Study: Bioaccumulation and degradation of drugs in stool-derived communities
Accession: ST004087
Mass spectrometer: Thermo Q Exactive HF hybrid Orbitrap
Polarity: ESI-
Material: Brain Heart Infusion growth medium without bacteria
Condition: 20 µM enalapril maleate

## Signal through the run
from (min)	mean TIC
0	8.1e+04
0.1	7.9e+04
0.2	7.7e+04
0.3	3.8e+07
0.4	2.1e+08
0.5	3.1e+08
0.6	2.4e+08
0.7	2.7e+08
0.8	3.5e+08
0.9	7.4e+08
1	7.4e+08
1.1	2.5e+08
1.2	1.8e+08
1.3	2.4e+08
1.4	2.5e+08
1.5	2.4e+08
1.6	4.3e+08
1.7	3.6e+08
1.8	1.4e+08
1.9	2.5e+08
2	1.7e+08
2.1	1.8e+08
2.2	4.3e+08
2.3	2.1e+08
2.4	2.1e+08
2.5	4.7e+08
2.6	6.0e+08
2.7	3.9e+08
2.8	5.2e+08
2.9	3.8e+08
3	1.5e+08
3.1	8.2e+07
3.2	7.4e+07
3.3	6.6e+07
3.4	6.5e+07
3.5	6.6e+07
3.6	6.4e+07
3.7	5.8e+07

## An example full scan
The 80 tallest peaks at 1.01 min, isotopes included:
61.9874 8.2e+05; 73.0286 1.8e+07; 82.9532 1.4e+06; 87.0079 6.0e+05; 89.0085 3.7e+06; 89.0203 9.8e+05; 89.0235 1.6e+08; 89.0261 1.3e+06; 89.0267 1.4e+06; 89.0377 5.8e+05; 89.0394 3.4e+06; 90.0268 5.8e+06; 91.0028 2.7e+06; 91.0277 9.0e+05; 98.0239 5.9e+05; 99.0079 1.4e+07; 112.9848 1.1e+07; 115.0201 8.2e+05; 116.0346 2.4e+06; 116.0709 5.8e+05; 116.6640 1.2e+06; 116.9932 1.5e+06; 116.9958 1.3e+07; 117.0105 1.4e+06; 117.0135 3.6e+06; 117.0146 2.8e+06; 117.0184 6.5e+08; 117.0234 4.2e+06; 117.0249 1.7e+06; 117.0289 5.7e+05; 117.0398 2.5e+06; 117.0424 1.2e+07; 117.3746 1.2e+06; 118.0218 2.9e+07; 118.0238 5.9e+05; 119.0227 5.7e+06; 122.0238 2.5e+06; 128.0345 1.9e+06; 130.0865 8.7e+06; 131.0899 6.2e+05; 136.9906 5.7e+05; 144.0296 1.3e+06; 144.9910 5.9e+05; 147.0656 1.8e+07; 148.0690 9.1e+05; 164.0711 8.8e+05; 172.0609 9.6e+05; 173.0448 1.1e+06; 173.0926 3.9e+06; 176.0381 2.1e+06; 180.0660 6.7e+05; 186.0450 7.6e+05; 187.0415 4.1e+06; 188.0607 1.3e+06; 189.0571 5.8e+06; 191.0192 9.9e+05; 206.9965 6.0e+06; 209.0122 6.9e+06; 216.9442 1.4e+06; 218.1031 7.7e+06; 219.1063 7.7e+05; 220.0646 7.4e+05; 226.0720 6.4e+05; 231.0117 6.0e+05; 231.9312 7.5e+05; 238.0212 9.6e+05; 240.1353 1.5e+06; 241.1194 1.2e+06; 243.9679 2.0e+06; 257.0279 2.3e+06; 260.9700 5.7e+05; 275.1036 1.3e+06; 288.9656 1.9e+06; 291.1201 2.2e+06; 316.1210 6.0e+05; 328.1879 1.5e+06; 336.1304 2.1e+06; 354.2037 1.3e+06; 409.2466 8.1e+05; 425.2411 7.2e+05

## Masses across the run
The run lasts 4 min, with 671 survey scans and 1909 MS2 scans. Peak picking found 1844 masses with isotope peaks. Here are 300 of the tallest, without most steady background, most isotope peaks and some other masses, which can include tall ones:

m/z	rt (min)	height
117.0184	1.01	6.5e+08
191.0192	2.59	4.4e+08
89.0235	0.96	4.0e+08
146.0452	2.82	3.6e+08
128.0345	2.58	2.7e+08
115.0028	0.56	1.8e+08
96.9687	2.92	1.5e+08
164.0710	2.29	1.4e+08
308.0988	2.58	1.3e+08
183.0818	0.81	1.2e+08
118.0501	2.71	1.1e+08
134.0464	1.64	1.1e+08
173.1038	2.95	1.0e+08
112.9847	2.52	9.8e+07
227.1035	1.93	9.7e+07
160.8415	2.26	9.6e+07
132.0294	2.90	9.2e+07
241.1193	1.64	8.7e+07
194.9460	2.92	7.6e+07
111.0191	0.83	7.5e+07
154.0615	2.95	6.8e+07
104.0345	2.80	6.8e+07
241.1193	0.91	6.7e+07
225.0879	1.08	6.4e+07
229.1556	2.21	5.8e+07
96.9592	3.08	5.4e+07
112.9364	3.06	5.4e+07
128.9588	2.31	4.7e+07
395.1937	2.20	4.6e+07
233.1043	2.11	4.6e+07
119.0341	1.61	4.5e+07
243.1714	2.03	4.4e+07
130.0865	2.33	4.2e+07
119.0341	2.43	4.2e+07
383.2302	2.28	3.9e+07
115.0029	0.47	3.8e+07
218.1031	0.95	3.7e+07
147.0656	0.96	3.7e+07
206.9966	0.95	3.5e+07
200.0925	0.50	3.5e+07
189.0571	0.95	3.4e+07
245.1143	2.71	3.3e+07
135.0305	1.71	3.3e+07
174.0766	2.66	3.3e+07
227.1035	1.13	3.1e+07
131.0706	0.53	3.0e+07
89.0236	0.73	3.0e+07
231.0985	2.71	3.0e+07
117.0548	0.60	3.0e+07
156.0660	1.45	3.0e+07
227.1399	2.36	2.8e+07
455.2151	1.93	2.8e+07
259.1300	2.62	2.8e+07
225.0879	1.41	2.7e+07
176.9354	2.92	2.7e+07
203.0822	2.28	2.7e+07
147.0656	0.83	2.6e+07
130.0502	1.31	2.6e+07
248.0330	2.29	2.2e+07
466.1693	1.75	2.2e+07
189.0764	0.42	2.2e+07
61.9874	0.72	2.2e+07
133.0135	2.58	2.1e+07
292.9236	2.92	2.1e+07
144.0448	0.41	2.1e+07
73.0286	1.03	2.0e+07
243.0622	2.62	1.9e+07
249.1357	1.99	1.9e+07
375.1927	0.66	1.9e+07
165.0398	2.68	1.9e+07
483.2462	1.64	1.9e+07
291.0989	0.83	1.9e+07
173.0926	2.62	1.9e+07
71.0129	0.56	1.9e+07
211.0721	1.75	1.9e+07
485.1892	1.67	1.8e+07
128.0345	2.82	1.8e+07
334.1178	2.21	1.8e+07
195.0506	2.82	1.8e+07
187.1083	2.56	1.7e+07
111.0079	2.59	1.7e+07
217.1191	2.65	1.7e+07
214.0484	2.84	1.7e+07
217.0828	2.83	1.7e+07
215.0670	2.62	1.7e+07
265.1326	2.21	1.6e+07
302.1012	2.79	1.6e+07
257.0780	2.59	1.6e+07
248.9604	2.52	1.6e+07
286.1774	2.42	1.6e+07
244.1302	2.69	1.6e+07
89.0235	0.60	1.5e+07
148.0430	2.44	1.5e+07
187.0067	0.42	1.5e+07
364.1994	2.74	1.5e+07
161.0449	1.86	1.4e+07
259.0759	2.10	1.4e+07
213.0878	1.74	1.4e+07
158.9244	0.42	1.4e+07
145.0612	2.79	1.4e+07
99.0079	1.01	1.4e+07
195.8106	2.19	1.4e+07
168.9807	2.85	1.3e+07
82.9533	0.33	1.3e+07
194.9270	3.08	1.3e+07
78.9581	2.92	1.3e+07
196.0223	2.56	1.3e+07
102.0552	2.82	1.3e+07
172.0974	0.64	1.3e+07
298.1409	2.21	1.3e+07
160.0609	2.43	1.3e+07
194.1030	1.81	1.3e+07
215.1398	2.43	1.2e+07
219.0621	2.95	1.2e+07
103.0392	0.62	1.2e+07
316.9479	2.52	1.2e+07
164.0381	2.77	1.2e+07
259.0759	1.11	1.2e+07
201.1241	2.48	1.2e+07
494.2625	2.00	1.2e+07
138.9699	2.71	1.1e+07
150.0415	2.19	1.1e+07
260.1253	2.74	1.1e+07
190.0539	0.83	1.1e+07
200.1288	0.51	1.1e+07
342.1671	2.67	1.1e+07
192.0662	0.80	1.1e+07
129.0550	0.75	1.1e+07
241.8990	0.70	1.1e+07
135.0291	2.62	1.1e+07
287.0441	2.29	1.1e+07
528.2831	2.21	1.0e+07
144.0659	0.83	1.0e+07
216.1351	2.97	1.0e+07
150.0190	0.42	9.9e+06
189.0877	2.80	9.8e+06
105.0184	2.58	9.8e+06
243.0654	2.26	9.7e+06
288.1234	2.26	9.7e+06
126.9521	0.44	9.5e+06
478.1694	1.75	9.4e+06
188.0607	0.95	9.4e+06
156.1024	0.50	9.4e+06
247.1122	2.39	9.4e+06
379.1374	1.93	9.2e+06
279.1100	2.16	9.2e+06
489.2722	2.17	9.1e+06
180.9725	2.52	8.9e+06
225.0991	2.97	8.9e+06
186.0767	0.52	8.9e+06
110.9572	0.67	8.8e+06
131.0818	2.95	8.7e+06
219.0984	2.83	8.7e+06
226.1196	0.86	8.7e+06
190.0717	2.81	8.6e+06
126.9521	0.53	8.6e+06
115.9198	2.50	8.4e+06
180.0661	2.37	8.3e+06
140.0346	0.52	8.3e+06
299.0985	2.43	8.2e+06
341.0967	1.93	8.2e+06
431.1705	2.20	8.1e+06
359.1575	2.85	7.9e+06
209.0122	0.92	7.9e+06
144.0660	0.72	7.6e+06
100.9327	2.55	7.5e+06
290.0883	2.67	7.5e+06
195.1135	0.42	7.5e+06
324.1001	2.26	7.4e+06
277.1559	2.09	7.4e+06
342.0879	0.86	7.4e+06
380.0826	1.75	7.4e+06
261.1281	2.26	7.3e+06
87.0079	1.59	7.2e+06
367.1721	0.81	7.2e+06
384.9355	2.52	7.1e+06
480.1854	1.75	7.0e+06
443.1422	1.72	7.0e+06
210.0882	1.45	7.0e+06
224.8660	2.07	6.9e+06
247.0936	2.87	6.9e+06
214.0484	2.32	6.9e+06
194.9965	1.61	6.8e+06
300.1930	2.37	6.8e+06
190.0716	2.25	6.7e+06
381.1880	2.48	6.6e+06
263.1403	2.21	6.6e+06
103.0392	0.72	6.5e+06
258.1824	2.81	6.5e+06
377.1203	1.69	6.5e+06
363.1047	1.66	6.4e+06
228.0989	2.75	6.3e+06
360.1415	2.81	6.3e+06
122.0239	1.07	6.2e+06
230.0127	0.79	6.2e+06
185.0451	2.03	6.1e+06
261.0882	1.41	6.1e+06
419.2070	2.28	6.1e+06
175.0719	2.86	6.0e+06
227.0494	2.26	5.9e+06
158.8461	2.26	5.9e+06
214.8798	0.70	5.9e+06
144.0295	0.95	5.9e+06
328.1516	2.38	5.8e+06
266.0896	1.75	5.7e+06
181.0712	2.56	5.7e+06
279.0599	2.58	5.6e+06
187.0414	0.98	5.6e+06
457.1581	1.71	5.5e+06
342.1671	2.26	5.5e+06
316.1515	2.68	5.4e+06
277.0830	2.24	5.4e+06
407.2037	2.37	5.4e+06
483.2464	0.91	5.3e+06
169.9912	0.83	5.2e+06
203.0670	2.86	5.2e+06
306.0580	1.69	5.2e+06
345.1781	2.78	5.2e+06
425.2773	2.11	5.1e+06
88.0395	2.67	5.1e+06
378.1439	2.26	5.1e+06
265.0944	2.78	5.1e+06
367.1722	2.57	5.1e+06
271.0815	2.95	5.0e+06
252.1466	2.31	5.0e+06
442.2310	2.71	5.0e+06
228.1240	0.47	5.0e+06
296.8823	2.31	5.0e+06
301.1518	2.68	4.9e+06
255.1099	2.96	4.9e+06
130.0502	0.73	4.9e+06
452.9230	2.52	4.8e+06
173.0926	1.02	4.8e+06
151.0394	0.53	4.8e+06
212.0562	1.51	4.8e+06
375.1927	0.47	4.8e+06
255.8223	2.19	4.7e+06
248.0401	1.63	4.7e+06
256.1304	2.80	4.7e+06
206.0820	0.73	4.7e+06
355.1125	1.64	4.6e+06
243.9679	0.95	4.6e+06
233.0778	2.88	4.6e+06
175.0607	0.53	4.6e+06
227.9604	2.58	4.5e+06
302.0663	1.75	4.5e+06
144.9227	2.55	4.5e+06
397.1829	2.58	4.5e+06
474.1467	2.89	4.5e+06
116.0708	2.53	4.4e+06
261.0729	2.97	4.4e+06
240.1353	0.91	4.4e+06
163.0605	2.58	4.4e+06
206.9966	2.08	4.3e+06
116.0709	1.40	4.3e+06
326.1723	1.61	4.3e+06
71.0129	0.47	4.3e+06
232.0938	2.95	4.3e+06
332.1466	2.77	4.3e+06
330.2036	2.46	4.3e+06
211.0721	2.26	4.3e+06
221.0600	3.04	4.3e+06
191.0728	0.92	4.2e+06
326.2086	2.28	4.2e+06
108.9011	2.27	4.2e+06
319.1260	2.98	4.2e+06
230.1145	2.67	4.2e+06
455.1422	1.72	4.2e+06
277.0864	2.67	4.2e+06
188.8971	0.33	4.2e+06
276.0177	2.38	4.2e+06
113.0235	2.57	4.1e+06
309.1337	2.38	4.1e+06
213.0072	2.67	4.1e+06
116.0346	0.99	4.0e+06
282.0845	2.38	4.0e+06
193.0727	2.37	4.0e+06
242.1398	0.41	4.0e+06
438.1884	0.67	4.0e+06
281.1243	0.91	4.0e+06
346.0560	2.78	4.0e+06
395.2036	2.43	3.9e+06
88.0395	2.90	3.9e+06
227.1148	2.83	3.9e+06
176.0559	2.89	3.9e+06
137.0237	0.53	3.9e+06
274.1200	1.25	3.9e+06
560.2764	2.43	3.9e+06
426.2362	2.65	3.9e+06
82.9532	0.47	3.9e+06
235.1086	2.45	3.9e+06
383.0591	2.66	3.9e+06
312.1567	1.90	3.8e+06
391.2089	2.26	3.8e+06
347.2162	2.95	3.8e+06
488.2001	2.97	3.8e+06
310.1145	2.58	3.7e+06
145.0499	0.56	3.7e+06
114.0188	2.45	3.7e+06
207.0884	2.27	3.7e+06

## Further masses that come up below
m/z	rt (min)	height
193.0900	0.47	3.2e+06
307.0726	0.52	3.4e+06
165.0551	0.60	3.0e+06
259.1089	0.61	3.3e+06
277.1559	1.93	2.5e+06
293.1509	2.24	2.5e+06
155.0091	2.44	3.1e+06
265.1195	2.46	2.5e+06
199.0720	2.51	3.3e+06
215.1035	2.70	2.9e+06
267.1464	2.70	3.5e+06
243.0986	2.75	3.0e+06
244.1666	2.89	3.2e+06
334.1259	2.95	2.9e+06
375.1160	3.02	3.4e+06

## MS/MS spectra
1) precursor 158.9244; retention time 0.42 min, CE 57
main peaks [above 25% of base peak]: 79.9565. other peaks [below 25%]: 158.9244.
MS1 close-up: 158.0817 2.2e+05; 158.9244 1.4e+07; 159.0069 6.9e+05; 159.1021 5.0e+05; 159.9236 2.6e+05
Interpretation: Tentatively (sulfodisulfanyl)methane, CSSS(=O)(=O)O (CH4O3S3, [M-H]-). This scan alone may not settle the call. Estimated probability 0.69.
Possible structures for CH4O3S3 [M-H]- (probability):
- (sulfodisulfanyl)methane, CSSS(=O)(=O)O 0.69
- other 0.31

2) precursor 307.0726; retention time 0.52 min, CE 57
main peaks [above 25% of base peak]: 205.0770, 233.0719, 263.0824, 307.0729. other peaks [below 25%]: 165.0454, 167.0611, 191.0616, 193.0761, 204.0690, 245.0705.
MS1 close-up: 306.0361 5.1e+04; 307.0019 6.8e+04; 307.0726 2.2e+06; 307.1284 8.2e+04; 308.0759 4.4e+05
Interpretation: Assigned ions: 263.0824 C16H11N2O2-, 245.0705 C16H9N2O-, 233.0719 C15H9N2O-, 205.0770 C14H9N2-, 191.0616 C13H7N2-, 167.0611 C11H7N2-. Likely Flazin, O=C(O)c1cc2c([nH]c3ccccc32)c(-c2ccc(CO)o2)n1 (C17H12N2O4, [M-H]-). Estimated probability 0.75. Class: Harmala alkaloids.
Possible structures for C17H12N2O4 [M-H]- (probability):
- Flazin, O=C(O)c1cc2c([nH]c3ccccc32)c(-c2ccc(CO)o2)n1 0.75
- other 0.25

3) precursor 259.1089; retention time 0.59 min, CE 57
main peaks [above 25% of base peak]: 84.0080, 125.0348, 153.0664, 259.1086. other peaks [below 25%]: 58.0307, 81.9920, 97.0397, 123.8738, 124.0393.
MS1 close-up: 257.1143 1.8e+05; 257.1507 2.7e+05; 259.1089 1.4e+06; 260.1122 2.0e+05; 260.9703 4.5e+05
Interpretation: Assigned product ions: 153.0664 C7H9N2O2-, 125.0348 C5H5N2O2-. Level 2: cyclo(tyrosyl-prolyl) | C14H16N2O3 | [M-H]- | O=C1C(Cc2ccc(O)cc2)N=C(O)C2CCCN12

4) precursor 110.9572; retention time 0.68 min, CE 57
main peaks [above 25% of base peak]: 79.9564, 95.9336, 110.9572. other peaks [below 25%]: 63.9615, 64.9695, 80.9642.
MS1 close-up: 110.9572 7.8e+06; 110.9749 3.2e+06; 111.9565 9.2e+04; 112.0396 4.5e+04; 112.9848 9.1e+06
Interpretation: Tentatively (sulfanylsulfonyl)methane, CS(=O)(=O)S (CH4O2S2, [M-H]-). Estimated probability 0.53.
Possible structures for CH4O2S2 [M-H]- (probability):
- (sulfanylsulfonyl)methane, CS(=O)(=O)S 0.53
- sulfinosulfanylmethane, CSS(=O)O 0.14
- other 0.33

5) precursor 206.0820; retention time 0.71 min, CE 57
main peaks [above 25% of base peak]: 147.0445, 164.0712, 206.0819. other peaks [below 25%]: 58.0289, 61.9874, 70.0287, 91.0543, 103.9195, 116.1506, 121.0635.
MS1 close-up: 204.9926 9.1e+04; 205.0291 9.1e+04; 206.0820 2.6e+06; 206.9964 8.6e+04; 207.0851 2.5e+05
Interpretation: The precursor loses C2H2O (ketene) to 164.0712. Neutral formula C11H13NO3 ([M-H]-); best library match N-acetylphenylalanine, SMILES c1ccccc1CC(NC(C)=O)C(=O)O. Isomers are not excluded.

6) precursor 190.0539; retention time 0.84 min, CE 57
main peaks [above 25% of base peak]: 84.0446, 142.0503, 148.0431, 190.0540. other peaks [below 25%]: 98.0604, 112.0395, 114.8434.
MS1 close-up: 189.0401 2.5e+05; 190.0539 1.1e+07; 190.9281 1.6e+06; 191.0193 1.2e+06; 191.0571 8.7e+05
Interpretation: Peaks explained: 148.0431 C5H10NO2S-, 142.0503 C6H8NO3-, 84.0446 C4H6NO-. [M-H]-, C7H13NO3S, CSCCC(N=C(C)O)C(=O)O, N-acetyl-dl-methionine [level 2]. Class: Organic acids and derivatives > Carboxylic acids and derivatives.

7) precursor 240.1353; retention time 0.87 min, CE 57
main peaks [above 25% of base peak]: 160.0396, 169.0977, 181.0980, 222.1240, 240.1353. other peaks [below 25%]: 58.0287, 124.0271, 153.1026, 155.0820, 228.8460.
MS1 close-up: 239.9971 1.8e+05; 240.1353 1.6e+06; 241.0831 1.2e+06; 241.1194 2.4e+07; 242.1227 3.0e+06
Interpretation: Peaks explained: 222.1240 C11H16N3O2-, 169.0977 C8H13N2O2-. [M-H]- of C11H19N3O3; a weak lead is CC(C)CC1NC(=O)C(CCC(N)=O)NC1=O or something close to it. Estimated probability 0.56. Class: Carboxylic acids and derivatives.

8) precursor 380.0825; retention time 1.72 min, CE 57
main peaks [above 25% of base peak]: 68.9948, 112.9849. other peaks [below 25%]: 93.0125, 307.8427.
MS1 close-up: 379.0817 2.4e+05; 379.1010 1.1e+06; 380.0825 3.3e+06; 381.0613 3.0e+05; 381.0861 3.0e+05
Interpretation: Likely Adenosine, Nc1ncnc2c1ncn2C1OC(CO)C(O)C1O (C10H13N5O4, [M+CF3COO]-). Another ion of the same compound would help confirm this. Estimated probability 0.73.

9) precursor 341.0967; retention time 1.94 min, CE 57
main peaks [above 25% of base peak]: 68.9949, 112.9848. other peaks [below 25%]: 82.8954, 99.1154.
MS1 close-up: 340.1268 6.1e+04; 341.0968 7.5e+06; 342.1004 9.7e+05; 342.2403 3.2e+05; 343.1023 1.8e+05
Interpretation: [M+CF3COO]- of C10H16N2O4; a weak lead is Pyroglutamylvaline, CC(C)C(NC(=O)C1CCC(=O)N1)C(=O)O or something close to it. Another ion of the same compound would help confirm this. Estimated probability 0.57.

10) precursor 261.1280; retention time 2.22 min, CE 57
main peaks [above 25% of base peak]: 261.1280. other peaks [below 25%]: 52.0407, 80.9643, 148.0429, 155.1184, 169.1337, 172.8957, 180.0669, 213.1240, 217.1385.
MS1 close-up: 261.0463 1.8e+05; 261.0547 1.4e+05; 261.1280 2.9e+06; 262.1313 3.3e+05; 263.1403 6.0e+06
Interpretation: Fragment formulas: 213.1240 C10H17N2O3-, 155.1184 C8H15N2O-, 80.9643 HO3S-. [M-H]- of C11H22N2O3S; a weak lead is Leu-met, CSCCC(NC(=O)C(N)CC(C)C)C(=O)O or something close to it. Estimated probability 0.54.
Possible structures for C11H22N2O3S [M-H]- (probability):
- H-Ile-Met-OH, CCC(C)C(N)C(=O)NC(CCSC)C(=O)O 0.18
- Leu-met, CSCCC(NC(=O)C(N)CC(C)C)C(=O)O 0.18
- other 0.64

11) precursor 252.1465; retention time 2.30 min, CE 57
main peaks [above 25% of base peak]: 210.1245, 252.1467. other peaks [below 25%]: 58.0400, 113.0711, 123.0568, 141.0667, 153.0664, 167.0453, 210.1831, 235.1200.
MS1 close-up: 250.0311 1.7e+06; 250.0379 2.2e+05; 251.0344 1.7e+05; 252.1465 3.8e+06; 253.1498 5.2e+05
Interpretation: Fragments: 235.1200 C11H15N4O2-, 210.1245 C10H16N3O2-, 141.0667 C6H9N2O2-. [M-H]- of C11H19N5O2; a weak lead is Verpacamide A, NC(N)=NCCCC1NC(=O)C2CCCN2C1=O or something close to it. Estimated probability 0.62. Class: Carboxylic acids and derivatives.

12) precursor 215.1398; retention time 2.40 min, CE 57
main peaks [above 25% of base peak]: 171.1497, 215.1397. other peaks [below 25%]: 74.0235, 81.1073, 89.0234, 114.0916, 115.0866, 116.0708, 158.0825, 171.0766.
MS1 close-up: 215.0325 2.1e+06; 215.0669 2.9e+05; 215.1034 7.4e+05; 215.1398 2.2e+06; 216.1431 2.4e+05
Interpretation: Assigned ions: 171.1497 C9H19N2O-, 171.0766 C7H11N2O3-, 116.0708 C5H10NO2-, 114.0916 C6H12NO-. [M-H]- of C10H20N2O3; a weak lead is Valylvaline, CC(C)C(N)C(=O)NC(C(=O)O)C(C)C or something close to it. Estimated probability 0.54. The spectrum may be mixed.

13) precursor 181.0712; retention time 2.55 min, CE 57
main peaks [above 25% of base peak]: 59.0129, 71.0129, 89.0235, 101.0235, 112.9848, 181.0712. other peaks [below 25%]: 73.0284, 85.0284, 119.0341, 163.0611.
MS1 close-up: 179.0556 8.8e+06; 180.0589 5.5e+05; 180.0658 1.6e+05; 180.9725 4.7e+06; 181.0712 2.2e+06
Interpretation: Fragments: 101.0235 C4H5O3-, 71.0129 C3H3O2-. Likely Mannitol, OCC(O)C(O)C(O)C(O)CO or a close isomer (C6H14O6, [M-H]-). Estimated probability 0.88. Class: Organooxygen compounds. The spectrum may be mixed.

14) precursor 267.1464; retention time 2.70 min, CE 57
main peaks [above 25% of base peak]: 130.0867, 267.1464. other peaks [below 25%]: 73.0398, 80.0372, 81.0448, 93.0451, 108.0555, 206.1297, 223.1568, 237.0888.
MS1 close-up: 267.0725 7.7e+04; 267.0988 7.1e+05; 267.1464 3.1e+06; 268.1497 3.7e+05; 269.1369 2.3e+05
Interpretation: Assigned product ions: 223.1568 C11H19N4O-, 130.0867 C6H12NO2-, 81.0448 C4H5N2-. [M-H]- of C12H20N4O3; a weak lead is Histidinyl-Leucine, CC(C)CC(NC(=O)C(N)Cc1c[nH]cn1)C(=O)O or something close to it. Estimated probability 0.58. Class: Carboxylic acids and derivatives.
Possible structures for C12H20N4O3 [M-H]- (probability):
- Histidinyl-Leucine, CC(C)CC(NC(=O)C(N)Cc1c[nH]cn1)C(=O)O 0.26
- Histidinyl-Isoleucine, CCC(C)C(NC(=O)C(N)Cc1c[nH]cn1)C(=O)O 0.16
- other 0.58

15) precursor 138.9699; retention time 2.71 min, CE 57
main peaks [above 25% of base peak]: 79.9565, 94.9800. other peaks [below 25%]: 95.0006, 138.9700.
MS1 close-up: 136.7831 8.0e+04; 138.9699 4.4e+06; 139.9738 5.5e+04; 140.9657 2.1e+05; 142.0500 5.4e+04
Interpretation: Likely Sulfoacetic acid, O=C(O)CS(=O)(=O)O (C2H4O5S, [M-H]-). Estimated probability 0.80. Class: Organic sulfonic acids and derivatives.
Possible structures for C2H4O5S [M-H]- (probability):
- Sulfoacetic acid, O=C(O)CS(=O)(=O)O 0.80
- other 0.20

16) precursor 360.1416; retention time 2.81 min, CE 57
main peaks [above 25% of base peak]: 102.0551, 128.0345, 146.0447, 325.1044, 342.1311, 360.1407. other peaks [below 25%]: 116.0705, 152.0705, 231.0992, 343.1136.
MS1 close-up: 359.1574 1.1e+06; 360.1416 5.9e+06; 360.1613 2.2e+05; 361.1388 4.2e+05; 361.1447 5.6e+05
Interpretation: Fragments: 342.1311 C14H20N3O7-, 325.1044 C14H17N2O7-, 146.0447 C5H8NO4-, 128.0345 C5H6NO3-. [M-H]- of C14H23N3O8; a weak lead is Asp-Val-Glu, CC(C)C(NC(=O)C(N)CC(=O)O)C(=O)NC(CCC(=O)O)C(=O)O or something close to it. Estimated probability 0.70.

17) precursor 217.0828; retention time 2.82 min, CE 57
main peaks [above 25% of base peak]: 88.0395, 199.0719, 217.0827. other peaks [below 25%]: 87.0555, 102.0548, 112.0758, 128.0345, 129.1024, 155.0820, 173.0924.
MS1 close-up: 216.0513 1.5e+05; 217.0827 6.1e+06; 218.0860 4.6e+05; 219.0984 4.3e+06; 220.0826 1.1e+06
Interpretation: Fragment formulas: 199.0719 C8H11N2O4-, 173.0924 C7H13N2O3-, 128.0345 C5H6NO3-, 88.0395 C3H6NO2-. Likely Alanine glutamate, CC(N)C(=O)NC(CCC(=O)O)C(=O)O or a close isomer (C8H14N2O5, [M-H]-). Estimated probability 0.76. Class: Carboxylic acids and derivatives.

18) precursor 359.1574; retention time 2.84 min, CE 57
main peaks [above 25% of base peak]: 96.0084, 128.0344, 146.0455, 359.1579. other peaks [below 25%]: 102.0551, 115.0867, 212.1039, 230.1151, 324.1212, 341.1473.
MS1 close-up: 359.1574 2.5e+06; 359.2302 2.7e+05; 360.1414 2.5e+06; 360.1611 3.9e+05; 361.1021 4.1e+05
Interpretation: Peaks explained: 146.0455 C5H8NO4-, 128.0344 C5H6NO3-, 96.0084 C4H2NO2-. [M-H]- of C14H24N4O7; a weak lead is Val-Asn-Glu, CC(C)C(N)C(=O)NC(CC(N)=O)C(=O)NC(CCC(=O)O)C(=O)O or something close to it. Estimated probability 0.54. Class: Polypeptides.

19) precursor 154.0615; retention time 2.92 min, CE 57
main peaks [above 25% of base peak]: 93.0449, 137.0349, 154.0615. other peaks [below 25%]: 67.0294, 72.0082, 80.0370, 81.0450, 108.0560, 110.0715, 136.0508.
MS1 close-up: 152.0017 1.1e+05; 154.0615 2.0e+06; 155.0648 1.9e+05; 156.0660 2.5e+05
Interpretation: Losses: H3N (ammonia) to 137.0349, CO2 (carbon dioxide) to 110.0715. C6H9N3O2, seen as [M-H]-. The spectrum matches histidine, NC(Cc1cnc[nH]1)C(=O)O (MSI level 2). Class: Organic acids and derivatives / Carboxylic acids and derivatives.

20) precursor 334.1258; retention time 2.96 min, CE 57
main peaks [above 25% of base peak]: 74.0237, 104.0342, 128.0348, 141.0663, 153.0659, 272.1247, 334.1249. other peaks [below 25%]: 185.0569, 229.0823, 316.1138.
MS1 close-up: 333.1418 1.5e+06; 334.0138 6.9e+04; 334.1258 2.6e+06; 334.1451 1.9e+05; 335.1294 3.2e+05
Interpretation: Assigned ions: 141.0663 C6H9N2O2-, 128.0348 C5H6NO3-. [M-H]- of C12H21N3O8; a weak lead is Thr-Glu-Ser, CC(O)C(N)C(=O)NC(CCC(=O)O)C(=O)NC(CO)C(=O)O or something close to it. Estimated probability 0.57. Class: Polypeptides.

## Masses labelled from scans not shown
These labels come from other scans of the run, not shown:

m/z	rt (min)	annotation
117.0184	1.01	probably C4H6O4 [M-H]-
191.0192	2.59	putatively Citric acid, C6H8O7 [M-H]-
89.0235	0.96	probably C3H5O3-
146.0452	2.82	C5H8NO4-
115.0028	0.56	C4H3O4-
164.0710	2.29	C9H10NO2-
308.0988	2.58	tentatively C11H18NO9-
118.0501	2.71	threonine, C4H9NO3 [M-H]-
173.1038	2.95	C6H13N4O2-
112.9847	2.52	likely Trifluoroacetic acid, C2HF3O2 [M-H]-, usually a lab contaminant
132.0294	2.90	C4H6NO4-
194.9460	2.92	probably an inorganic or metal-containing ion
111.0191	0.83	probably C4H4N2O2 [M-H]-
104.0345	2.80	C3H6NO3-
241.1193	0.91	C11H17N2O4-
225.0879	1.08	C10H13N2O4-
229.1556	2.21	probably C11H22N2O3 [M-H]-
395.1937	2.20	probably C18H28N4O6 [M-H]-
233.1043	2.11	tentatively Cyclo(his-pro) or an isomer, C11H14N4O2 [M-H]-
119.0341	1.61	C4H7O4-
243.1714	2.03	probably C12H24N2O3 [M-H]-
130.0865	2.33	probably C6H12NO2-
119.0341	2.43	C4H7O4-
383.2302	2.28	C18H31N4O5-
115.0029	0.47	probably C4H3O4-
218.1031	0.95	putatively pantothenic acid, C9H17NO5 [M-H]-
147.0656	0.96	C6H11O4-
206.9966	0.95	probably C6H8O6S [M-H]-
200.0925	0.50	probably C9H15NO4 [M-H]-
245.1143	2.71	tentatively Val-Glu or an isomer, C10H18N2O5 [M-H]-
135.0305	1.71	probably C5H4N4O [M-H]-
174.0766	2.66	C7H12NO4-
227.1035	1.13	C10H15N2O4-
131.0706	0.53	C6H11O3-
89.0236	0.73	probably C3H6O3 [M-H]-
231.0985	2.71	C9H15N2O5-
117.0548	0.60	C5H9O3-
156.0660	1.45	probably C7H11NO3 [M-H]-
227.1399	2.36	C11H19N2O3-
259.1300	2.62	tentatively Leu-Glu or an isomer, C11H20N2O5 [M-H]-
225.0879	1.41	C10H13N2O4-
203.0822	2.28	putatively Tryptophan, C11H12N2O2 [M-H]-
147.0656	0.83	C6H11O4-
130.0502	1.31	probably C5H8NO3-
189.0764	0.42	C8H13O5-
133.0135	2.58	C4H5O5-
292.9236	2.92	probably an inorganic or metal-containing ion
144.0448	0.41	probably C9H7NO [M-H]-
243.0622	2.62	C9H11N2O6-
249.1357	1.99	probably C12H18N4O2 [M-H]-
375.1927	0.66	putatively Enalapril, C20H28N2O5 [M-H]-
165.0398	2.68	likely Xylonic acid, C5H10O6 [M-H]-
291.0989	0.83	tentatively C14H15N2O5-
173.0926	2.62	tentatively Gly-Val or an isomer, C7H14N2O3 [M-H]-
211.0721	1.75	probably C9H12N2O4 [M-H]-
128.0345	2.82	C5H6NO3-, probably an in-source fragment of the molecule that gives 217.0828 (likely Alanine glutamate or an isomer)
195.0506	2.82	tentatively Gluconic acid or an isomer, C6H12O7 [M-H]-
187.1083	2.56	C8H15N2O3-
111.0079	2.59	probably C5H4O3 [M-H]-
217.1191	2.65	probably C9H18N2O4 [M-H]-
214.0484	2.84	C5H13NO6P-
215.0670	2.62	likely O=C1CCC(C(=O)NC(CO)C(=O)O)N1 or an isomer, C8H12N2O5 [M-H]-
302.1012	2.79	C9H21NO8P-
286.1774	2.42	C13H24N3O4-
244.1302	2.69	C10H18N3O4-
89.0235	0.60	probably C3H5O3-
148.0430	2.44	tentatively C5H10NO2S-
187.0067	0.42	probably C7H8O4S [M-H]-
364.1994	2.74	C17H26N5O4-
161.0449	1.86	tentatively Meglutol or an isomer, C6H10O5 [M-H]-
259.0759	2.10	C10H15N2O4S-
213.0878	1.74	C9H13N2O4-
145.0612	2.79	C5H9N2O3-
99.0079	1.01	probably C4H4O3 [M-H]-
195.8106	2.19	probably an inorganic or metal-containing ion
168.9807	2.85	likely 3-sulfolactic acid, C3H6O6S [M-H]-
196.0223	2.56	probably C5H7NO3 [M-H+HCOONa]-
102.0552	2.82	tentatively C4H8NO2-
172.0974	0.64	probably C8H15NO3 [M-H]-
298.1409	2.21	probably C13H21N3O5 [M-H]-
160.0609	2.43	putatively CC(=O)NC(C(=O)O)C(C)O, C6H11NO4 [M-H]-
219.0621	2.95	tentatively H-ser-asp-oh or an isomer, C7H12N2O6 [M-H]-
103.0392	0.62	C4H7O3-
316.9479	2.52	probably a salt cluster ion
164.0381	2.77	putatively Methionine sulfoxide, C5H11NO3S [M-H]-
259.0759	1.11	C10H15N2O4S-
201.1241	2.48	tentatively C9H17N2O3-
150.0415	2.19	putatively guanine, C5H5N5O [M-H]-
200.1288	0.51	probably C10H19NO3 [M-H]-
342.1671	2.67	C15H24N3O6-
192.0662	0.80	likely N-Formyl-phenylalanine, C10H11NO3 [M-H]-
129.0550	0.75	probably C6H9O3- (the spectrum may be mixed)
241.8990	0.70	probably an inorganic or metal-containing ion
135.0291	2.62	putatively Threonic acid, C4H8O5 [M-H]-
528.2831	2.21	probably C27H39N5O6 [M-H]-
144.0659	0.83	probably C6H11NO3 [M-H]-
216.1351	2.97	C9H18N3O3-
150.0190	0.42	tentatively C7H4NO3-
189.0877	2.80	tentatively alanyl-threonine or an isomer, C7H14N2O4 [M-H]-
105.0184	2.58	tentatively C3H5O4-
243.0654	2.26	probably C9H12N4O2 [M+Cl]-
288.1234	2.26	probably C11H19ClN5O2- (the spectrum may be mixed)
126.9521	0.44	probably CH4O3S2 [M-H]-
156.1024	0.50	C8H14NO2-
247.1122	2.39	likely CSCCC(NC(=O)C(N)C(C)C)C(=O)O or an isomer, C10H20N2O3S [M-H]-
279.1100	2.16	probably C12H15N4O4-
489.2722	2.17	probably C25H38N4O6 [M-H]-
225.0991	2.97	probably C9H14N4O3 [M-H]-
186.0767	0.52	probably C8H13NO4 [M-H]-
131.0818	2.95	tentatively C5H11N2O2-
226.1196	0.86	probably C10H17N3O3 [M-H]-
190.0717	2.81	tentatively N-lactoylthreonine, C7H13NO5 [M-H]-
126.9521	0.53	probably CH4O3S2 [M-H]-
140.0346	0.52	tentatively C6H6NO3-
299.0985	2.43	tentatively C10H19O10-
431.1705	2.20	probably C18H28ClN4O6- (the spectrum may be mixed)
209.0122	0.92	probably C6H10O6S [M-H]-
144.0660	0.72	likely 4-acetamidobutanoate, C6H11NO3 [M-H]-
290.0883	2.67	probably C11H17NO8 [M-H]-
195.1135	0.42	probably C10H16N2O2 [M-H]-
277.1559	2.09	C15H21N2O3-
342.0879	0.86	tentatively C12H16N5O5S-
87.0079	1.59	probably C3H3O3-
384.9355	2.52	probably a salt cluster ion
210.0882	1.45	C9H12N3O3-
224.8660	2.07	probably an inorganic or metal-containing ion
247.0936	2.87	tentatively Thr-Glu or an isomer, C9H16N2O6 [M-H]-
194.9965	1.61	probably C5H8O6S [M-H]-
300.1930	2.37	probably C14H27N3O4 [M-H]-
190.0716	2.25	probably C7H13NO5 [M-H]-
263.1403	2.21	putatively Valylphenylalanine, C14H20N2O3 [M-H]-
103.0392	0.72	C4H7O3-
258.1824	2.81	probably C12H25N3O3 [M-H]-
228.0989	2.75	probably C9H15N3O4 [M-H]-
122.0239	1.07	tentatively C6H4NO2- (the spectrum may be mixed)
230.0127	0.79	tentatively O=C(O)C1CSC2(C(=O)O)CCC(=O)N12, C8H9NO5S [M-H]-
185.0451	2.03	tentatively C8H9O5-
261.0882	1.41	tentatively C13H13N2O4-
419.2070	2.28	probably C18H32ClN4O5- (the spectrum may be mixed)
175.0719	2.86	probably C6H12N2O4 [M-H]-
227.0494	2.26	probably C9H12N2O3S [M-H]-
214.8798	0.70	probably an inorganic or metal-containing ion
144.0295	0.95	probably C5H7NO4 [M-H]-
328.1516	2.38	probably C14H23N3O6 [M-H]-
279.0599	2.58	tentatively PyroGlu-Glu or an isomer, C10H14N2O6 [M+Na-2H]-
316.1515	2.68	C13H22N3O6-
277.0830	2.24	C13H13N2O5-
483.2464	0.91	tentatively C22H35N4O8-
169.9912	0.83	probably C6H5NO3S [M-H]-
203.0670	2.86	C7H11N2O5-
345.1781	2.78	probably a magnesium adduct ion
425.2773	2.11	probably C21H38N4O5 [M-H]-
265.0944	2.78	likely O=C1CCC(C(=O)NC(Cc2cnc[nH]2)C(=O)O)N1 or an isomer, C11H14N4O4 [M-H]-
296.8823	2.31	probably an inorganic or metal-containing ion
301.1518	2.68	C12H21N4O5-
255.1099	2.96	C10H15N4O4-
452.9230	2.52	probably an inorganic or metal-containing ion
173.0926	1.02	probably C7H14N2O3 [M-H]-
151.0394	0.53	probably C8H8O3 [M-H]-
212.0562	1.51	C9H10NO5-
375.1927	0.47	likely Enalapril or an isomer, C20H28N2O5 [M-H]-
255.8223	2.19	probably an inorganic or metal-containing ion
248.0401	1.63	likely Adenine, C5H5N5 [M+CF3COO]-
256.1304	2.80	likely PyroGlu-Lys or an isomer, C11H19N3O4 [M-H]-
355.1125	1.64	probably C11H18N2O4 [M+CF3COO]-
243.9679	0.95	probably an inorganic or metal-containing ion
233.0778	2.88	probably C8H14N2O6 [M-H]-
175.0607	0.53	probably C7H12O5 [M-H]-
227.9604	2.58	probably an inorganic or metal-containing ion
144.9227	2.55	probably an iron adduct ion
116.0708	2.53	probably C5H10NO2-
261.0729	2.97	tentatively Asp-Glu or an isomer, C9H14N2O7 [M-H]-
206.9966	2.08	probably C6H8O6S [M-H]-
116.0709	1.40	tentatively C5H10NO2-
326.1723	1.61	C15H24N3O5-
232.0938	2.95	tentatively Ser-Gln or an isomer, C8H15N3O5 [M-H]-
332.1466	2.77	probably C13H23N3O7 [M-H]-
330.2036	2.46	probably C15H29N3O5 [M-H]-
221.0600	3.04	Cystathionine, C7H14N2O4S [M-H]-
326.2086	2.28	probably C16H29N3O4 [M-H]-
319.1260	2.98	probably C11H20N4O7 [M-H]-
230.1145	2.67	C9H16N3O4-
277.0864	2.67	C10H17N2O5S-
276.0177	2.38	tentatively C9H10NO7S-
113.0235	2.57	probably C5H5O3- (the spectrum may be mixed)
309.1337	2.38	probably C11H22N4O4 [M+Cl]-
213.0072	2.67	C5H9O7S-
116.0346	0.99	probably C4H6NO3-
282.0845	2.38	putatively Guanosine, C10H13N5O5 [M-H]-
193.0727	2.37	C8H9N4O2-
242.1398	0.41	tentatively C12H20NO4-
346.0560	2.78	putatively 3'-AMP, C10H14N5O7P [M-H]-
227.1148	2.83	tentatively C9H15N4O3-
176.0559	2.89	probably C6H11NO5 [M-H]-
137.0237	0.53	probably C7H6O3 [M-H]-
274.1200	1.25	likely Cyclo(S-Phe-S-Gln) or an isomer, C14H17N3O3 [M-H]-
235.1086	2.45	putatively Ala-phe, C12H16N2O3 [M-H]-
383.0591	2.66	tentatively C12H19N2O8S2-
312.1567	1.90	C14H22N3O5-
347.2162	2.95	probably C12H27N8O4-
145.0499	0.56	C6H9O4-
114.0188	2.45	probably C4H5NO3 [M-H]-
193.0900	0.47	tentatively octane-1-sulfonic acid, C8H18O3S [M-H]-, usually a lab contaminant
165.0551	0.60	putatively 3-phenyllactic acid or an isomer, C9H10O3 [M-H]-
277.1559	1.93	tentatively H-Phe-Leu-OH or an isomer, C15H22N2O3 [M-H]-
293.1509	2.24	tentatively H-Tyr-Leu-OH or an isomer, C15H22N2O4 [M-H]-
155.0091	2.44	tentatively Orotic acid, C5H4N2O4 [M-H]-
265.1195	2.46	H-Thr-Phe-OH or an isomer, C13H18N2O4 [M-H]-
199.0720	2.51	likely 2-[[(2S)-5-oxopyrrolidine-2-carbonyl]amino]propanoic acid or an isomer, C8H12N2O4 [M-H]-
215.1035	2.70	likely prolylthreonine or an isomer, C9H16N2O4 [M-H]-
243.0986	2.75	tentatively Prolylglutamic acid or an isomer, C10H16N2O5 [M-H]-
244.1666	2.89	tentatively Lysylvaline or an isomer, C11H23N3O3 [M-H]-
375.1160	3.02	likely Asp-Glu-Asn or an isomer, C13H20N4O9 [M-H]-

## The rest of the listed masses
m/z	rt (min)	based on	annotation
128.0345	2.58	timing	probably [M-H]- of the molecule that gives 196.0223 (C5H7NO3)
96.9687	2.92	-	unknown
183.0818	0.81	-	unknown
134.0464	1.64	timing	probably [M-H]- of the molecule that gives 248.0401 (likely Adenine)
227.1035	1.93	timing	probably [M-H]- of the molecule that gives 341.0967 (tentatively Pyroglutamylvaline or an isomer)
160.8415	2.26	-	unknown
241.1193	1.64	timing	probably [M-H]- of the molecule that gives 355.1125 (C11H18N2O4)
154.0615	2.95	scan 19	putatively histidine, C6H9N3O2 [M-H]-
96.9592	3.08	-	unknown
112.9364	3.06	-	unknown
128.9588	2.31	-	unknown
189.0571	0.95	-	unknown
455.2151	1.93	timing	probably [2M-H]- of the molecule that gives 341.0967 (tentatively Pyroglutamylvaline or an isomer)
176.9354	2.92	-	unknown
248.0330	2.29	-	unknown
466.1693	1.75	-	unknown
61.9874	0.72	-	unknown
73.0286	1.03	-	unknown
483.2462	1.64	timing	probably [2M-H]- of the molecule that gives 355.1125 (C11H18N2O4)
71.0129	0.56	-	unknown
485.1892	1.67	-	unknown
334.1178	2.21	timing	probably [M+Cl]- of the molecule that gives 298.1409 (C13H21N3O5)
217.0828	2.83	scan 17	likely Alanine glutamate or an isomer, C8H14N2O5 [M-H]-
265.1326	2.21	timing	probably [M+Cl]- of the molecule that gives 229.1556 (C11H22N2O3)
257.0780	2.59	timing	probably [M-H]- of the molecule that gives 279.0599 (tentatively PyroGlu-Glu or an isomer)
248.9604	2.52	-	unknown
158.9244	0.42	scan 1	tentatively (sulfodisulfanyl)methane, CH4O3S3 [M-H]-
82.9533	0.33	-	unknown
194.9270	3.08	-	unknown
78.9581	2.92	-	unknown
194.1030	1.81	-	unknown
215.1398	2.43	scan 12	tentatively Valylvaline or an isomer, C10H20N2O3 [M-H]- (the spectrum may be mixed)
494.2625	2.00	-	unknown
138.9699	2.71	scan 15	likely Sulfoacetic acid, C2H4O5S [M-H]-
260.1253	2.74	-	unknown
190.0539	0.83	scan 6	putatively N-acetyl-dl-methionine, C7H13NO3S [M-H]-
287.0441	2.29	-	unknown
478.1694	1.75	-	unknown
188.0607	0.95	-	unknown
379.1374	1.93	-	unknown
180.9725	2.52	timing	probably [M-H+HCOONa]- of the molecule that gives 112.9847 (likely Trifluoroacetic acid), usually a lab contaminant
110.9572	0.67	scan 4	tentatively (sulfanylsulfonyl)methane, CH4O2S2 [M-H]-
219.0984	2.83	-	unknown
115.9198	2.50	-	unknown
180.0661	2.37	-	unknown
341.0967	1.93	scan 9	tentatively Pyroglutamylvaline or an isomer, C10H16N2O4 [M+CF3COO]-
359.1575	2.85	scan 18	tentatively Val-Asn-Glu or an isomer, C14H24N4O7 [M-H]-
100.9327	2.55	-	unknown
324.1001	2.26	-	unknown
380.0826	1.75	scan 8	likely Adenosine, C10H13N5O4 [M+CF3COO]-
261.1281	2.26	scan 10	tentatively Leu-met or an isomer, C11H22N2O3S [M-H]-
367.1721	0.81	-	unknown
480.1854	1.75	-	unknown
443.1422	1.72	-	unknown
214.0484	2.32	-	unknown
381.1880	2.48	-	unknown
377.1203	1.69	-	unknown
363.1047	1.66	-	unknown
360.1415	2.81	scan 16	tentatively Asp-Val-Glu or an isomer, C14H23N3O8 [M-H]-
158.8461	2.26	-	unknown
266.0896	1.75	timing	probably [M-H]- of the molecule that gives 380.0826 (likely Adenosine)
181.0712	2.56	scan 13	likely Mannitol or an isomer, C6H14O6 [M-H]- (the spectrum may be mixed)
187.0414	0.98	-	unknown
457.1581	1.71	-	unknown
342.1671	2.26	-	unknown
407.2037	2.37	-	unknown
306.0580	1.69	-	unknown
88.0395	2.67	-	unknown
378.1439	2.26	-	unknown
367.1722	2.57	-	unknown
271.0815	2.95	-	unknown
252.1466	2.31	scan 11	tentatively Verpacamide A or an isomer, C11H19N5O2 [M-H]-
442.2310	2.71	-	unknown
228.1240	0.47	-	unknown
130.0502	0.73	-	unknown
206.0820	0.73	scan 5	putatively N-acetylphenylalanine, C11H13NO3 [M-H]-
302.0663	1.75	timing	probably [M+Cl]- of the molecule that gives 380.0826 (likely Adenosine)
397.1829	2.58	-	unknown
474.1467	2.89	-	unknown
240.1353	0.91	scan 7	tentatively CC(C)CC1NC(=O)C(CCC(N)=O)NC1=O or an isomer, C11H19N3O3 [M-H]-
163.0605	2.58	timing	probably [M-H-H2O]- of the molecule that gives 181.0712 (likely Mannitol or an isomer)
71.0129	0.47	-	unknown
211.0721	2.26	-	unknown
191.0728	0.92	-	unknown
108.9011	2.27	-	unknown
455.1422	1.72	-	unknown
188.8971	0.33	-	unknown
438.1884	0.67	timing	probably [M+NO3]- of the molecule that gives 375.1927 (putatively Enalapril)
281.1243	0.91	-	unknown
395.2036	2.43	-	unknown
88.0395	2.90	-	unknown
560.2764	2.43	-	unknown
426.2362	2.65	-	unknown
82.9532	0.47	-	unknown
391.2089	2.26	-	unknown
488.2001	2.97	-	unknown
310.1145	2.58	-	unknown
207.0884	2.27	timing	probably [M-H]- of the molecule that gives 243.0654 (C9H12N4O2)
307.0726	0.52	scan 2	likely Flazin, C17H12N2O4 [M-H]-
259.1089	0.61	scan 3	putatively cyclo(tyrosyl-prolyl), C14H16N2O3 [M-H]-
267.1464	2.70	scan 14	tentatively Histidinyl-Leucine or an isomer, C12H20N4O3 [M-H]-
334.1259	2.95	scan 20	tentatively Thr-Glu-Ser or an isomer, C12H21N3O8 [M-H]-

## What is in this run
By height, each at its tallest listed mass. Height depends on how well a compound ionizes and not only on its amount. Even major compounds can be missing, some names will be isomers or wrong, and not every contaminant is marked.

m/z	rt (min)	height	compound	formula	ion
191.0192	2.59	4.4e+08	putatively Citric acid	C6H8O7	[M-H]-
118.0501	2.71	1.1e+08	threonine	C4H9NO3	[M-H]-
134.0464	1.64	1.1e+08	likely Adenine	C5H5N5	probably [M-H]-
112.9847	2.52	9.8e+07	likely Trifluoroacetic acid, usually a lab contaminant	C2HF3O2	[M-H]-
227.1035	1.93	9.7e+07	tentatively Pyroglutamylvaline or an isomer	C10H16N2O4	probably [M-H]-
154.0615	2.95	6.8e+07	putatively histidine	C6H9N3O2	[M-H]-
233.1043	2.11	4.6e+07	tentatively Cyclo(his-pro) or an isomer	C11H14N4O2	[M-H]-
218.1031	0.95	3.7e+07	putatively pantothenic acid	C9H17NO5	[M-H]-
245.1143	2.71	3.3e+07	tentatively Val-Glu or an isomer	C10H18N2O5	[M-H]-
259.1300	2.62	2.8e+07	tentatively Leu-Glu or an isomer	C11H20N2O5	[M-H]-
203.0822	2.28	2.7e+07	putatively Tryptophan	C11H12N2O2	[M-H]-
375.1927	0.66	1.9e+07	putatively Enalapril	C20H28N2O5	[M-H]-
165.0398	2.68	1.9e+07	likely Xylonic acid	C5H10O6	[M-H]-
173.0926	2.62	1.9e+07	tentatively Gly-Val or an isomer	C7H14N2O3	[M-H]-
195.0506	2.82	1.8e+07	tentatively Gluconic acid or an isomer	C6H12O7	[M-H]-
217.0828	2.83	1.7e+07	likely Alanine glutamate or an isomer	C8H14N2O5	[M-H]-
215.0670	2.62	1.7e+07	likely O=C1CCC(C(=O)NC(CO)C(=O)O)N1 or an isomer	C8H12N2O5	[M-H]-
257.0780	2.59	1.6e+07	tentatively PyroGlu-Glu or an isomer	C10H14N2O6	probably [M-H]-
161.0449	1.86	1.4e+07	tentatively Meglutol or an isomer	C6H10O5	[M-H]-
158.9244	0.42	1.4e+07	tentatively (sulfodisulfanyl)methane	CH4O3S3	[M-H]-
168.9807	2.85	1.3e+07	likely 3-sulfolactic acid	C3H6O6S	[M-H]-
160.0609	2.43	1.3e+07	putatively CC(=O)NC(C(=O)O)C(C)O	C6H11NO4	[M-H]-
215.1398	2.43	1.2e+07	tentatively Valylvaline or an isomer (the spectrum may be mixed)	C10H20N2O3	[M-H]-
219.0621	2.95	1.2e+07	tentatively H-ser-asp-oh or an isomer	C7H12N2O6	[M-H]-
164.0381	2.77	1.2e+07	putatively Methionine sulfoxide	C5H11NO3S	[M-H]-
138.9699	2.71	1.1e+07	likely Sulfoacetic acid	C2H4O5S	[M-H]-
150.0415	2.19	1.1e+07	putatively guanine	C5H5N5O	[M-H]-
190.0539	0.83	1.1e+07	putatively N-acetyl-dl-methionine	C7H13NO3S	[M-H]-
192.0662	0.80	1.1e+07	likely N-Formyl-phenylalanine	C10H11NO3	[M-H]-
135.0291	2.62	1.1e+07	putatively Threonic acid	C4H8O5	[M-H]-
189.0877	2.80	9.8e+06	tentatively alanyl-threonine or an isomer	C7H14N2O4	[M-H]-
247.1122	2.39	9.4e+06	likely CSCCC(NC(=O)C(N)C(C)C)C(=O)O or an isomer	C10H20N2O3S	[M-H]-
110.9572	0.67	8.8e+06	tentatively (sulfanylsulfonyl)methane	CH4O2S2	[M-H]-
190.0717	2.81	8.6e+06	tentatively N-lactoylthreonine	C7H13NO5	[M-H]-
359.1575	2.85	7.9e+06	tentatively Val-Asn-Glu or an isomer	C14H24N4O7	[M-H]-
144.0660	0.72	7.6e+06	likely 4-acetamidobutanoate	C6H11NO3	[M-H]-
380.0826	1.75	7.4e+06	likely Adenosine	C10H13N5O4	[M+CF3COO]-
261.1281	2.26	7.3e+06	tentatively Leu-met or an isomer	C11H22N2O3S	[M-H]-
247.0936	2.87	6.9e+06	tentatively Thr-Glu or an isomer	C9H16N2O6	[M-H]-
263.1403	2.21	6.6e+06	putatively Valylphenylalanine	C14H20N2O3	[M-H]-
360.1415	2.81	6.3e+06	tentatively Asp-Val-Glu or an isomer	C14H23N3O8	[M-H]-
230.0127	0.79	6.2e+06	tentatively O=C(O)C1CSC2(C(=O)O)CCC(=O)N12	C8H9NO5S	[M-H]-
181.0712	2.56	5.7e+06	likely Mannitol or an isomer (the spectrum may be mixed)	C6H14O6	[M-H]-
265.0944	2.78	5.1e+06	likely O=C1CCC(C(=O)NC(Cc2cnc[nH]2)C(=O)O)N1 or an isomer	C11H14N4O4	[M-H]-
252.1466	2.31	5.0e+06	tentatively Verpacamide A or an isomer	C11H19N5O2	[M-H]-
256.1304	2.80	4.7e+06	likely PyroGlu-Lys or an isomer	C11H19N3O4	[M-H]-
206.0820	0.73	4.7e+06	putatively N-acetylphenylalanine	C11H13NO3	[M-H]-
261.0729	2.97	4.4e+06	tentatively Asp-Glu or an isomer	C9H14N2O7	[M-H]-
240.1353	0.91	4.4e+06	tentatively CC(C)CC1NC(=O)C(CCC(N)=O)NC1=O or an isomer	C11H19N3O3	[M-H]-
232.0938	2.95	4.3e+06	tentatively Ser-Gln or an isomer	C8H15N3O5	[M-H]-
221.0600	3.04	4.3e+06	Cystathionine	C7H14N2O4S	[M-H]-
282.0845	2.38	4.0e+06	putatively Guanosine	C10H13N5O5	[M-H]-
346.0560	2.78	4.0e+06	putatively 3'-AMP	C10H14N5O7P	[M-H]-
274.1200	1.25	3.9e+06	likely Cyclo(S-Phe-S-Gln) or an isomer	C14H17N3O3	[M-H]-
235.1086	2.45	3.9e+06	putatively Ala-phe	C12H16N2O3	[M-H]-
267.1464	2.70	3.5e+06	tentatively Histidinyl-Leucine or an isomer	C12H20N4O3	[M-H]-
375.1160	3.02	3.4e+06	likely Asp-Glu-Asn or an isomer	C13H20N4O9	[M-H]-
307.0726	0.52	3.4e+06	likely Flazin	C17H12N2O4	[M-H]-
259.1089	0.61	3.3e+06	putatively cyclo(tyrosyl-prolyl)	C14H16N2O3	[M-H]-
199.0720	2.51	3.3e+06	likely 2-[[(2S)-5-oxopyrrolidine-2-carbonyl]amino]propanoic acid or an isomer	C8H12N2O4	[M-H]-
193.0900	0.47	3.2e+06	tentatively octane-1-sulfonic acid, usually a lab contaminant	C8H18O3S	[M-H]-
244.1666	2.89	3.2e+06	tentatively Lysylvaline or an isomer	C11H23N3O3	[M-H]-
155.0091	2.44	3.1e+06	tentatively Orotic acid	C5H4N2O4	[M-H]-
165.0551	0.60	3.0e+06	putatively 3-phenyllactic acid or an isomer	C9H10O3	[M-H]-
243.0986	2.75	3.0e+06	tentatively Prolylglutamic acid or an isomer	C10H16N2O5	[M-H]-
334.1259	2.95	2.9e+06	tentatively Thr-Glu-Ser or an isomer	C12H21N3O8	[M-H]-
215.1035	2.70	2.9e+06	likely prolylthreonine or an isomer	C9H16N2O4	[M-H]-
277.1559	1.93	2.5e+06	tentatively H-Phe-Leu-OH or an isomer	C15H22N2O3	[M-H]-
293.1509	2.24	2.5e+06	tentatively H-Tyr-Leu-OH or an isomer	C15H22N2O4	[M-H]-
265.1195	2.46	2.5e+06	H-Thr-Phe-OH or an isomer	C13H18N2O4	[M-H]-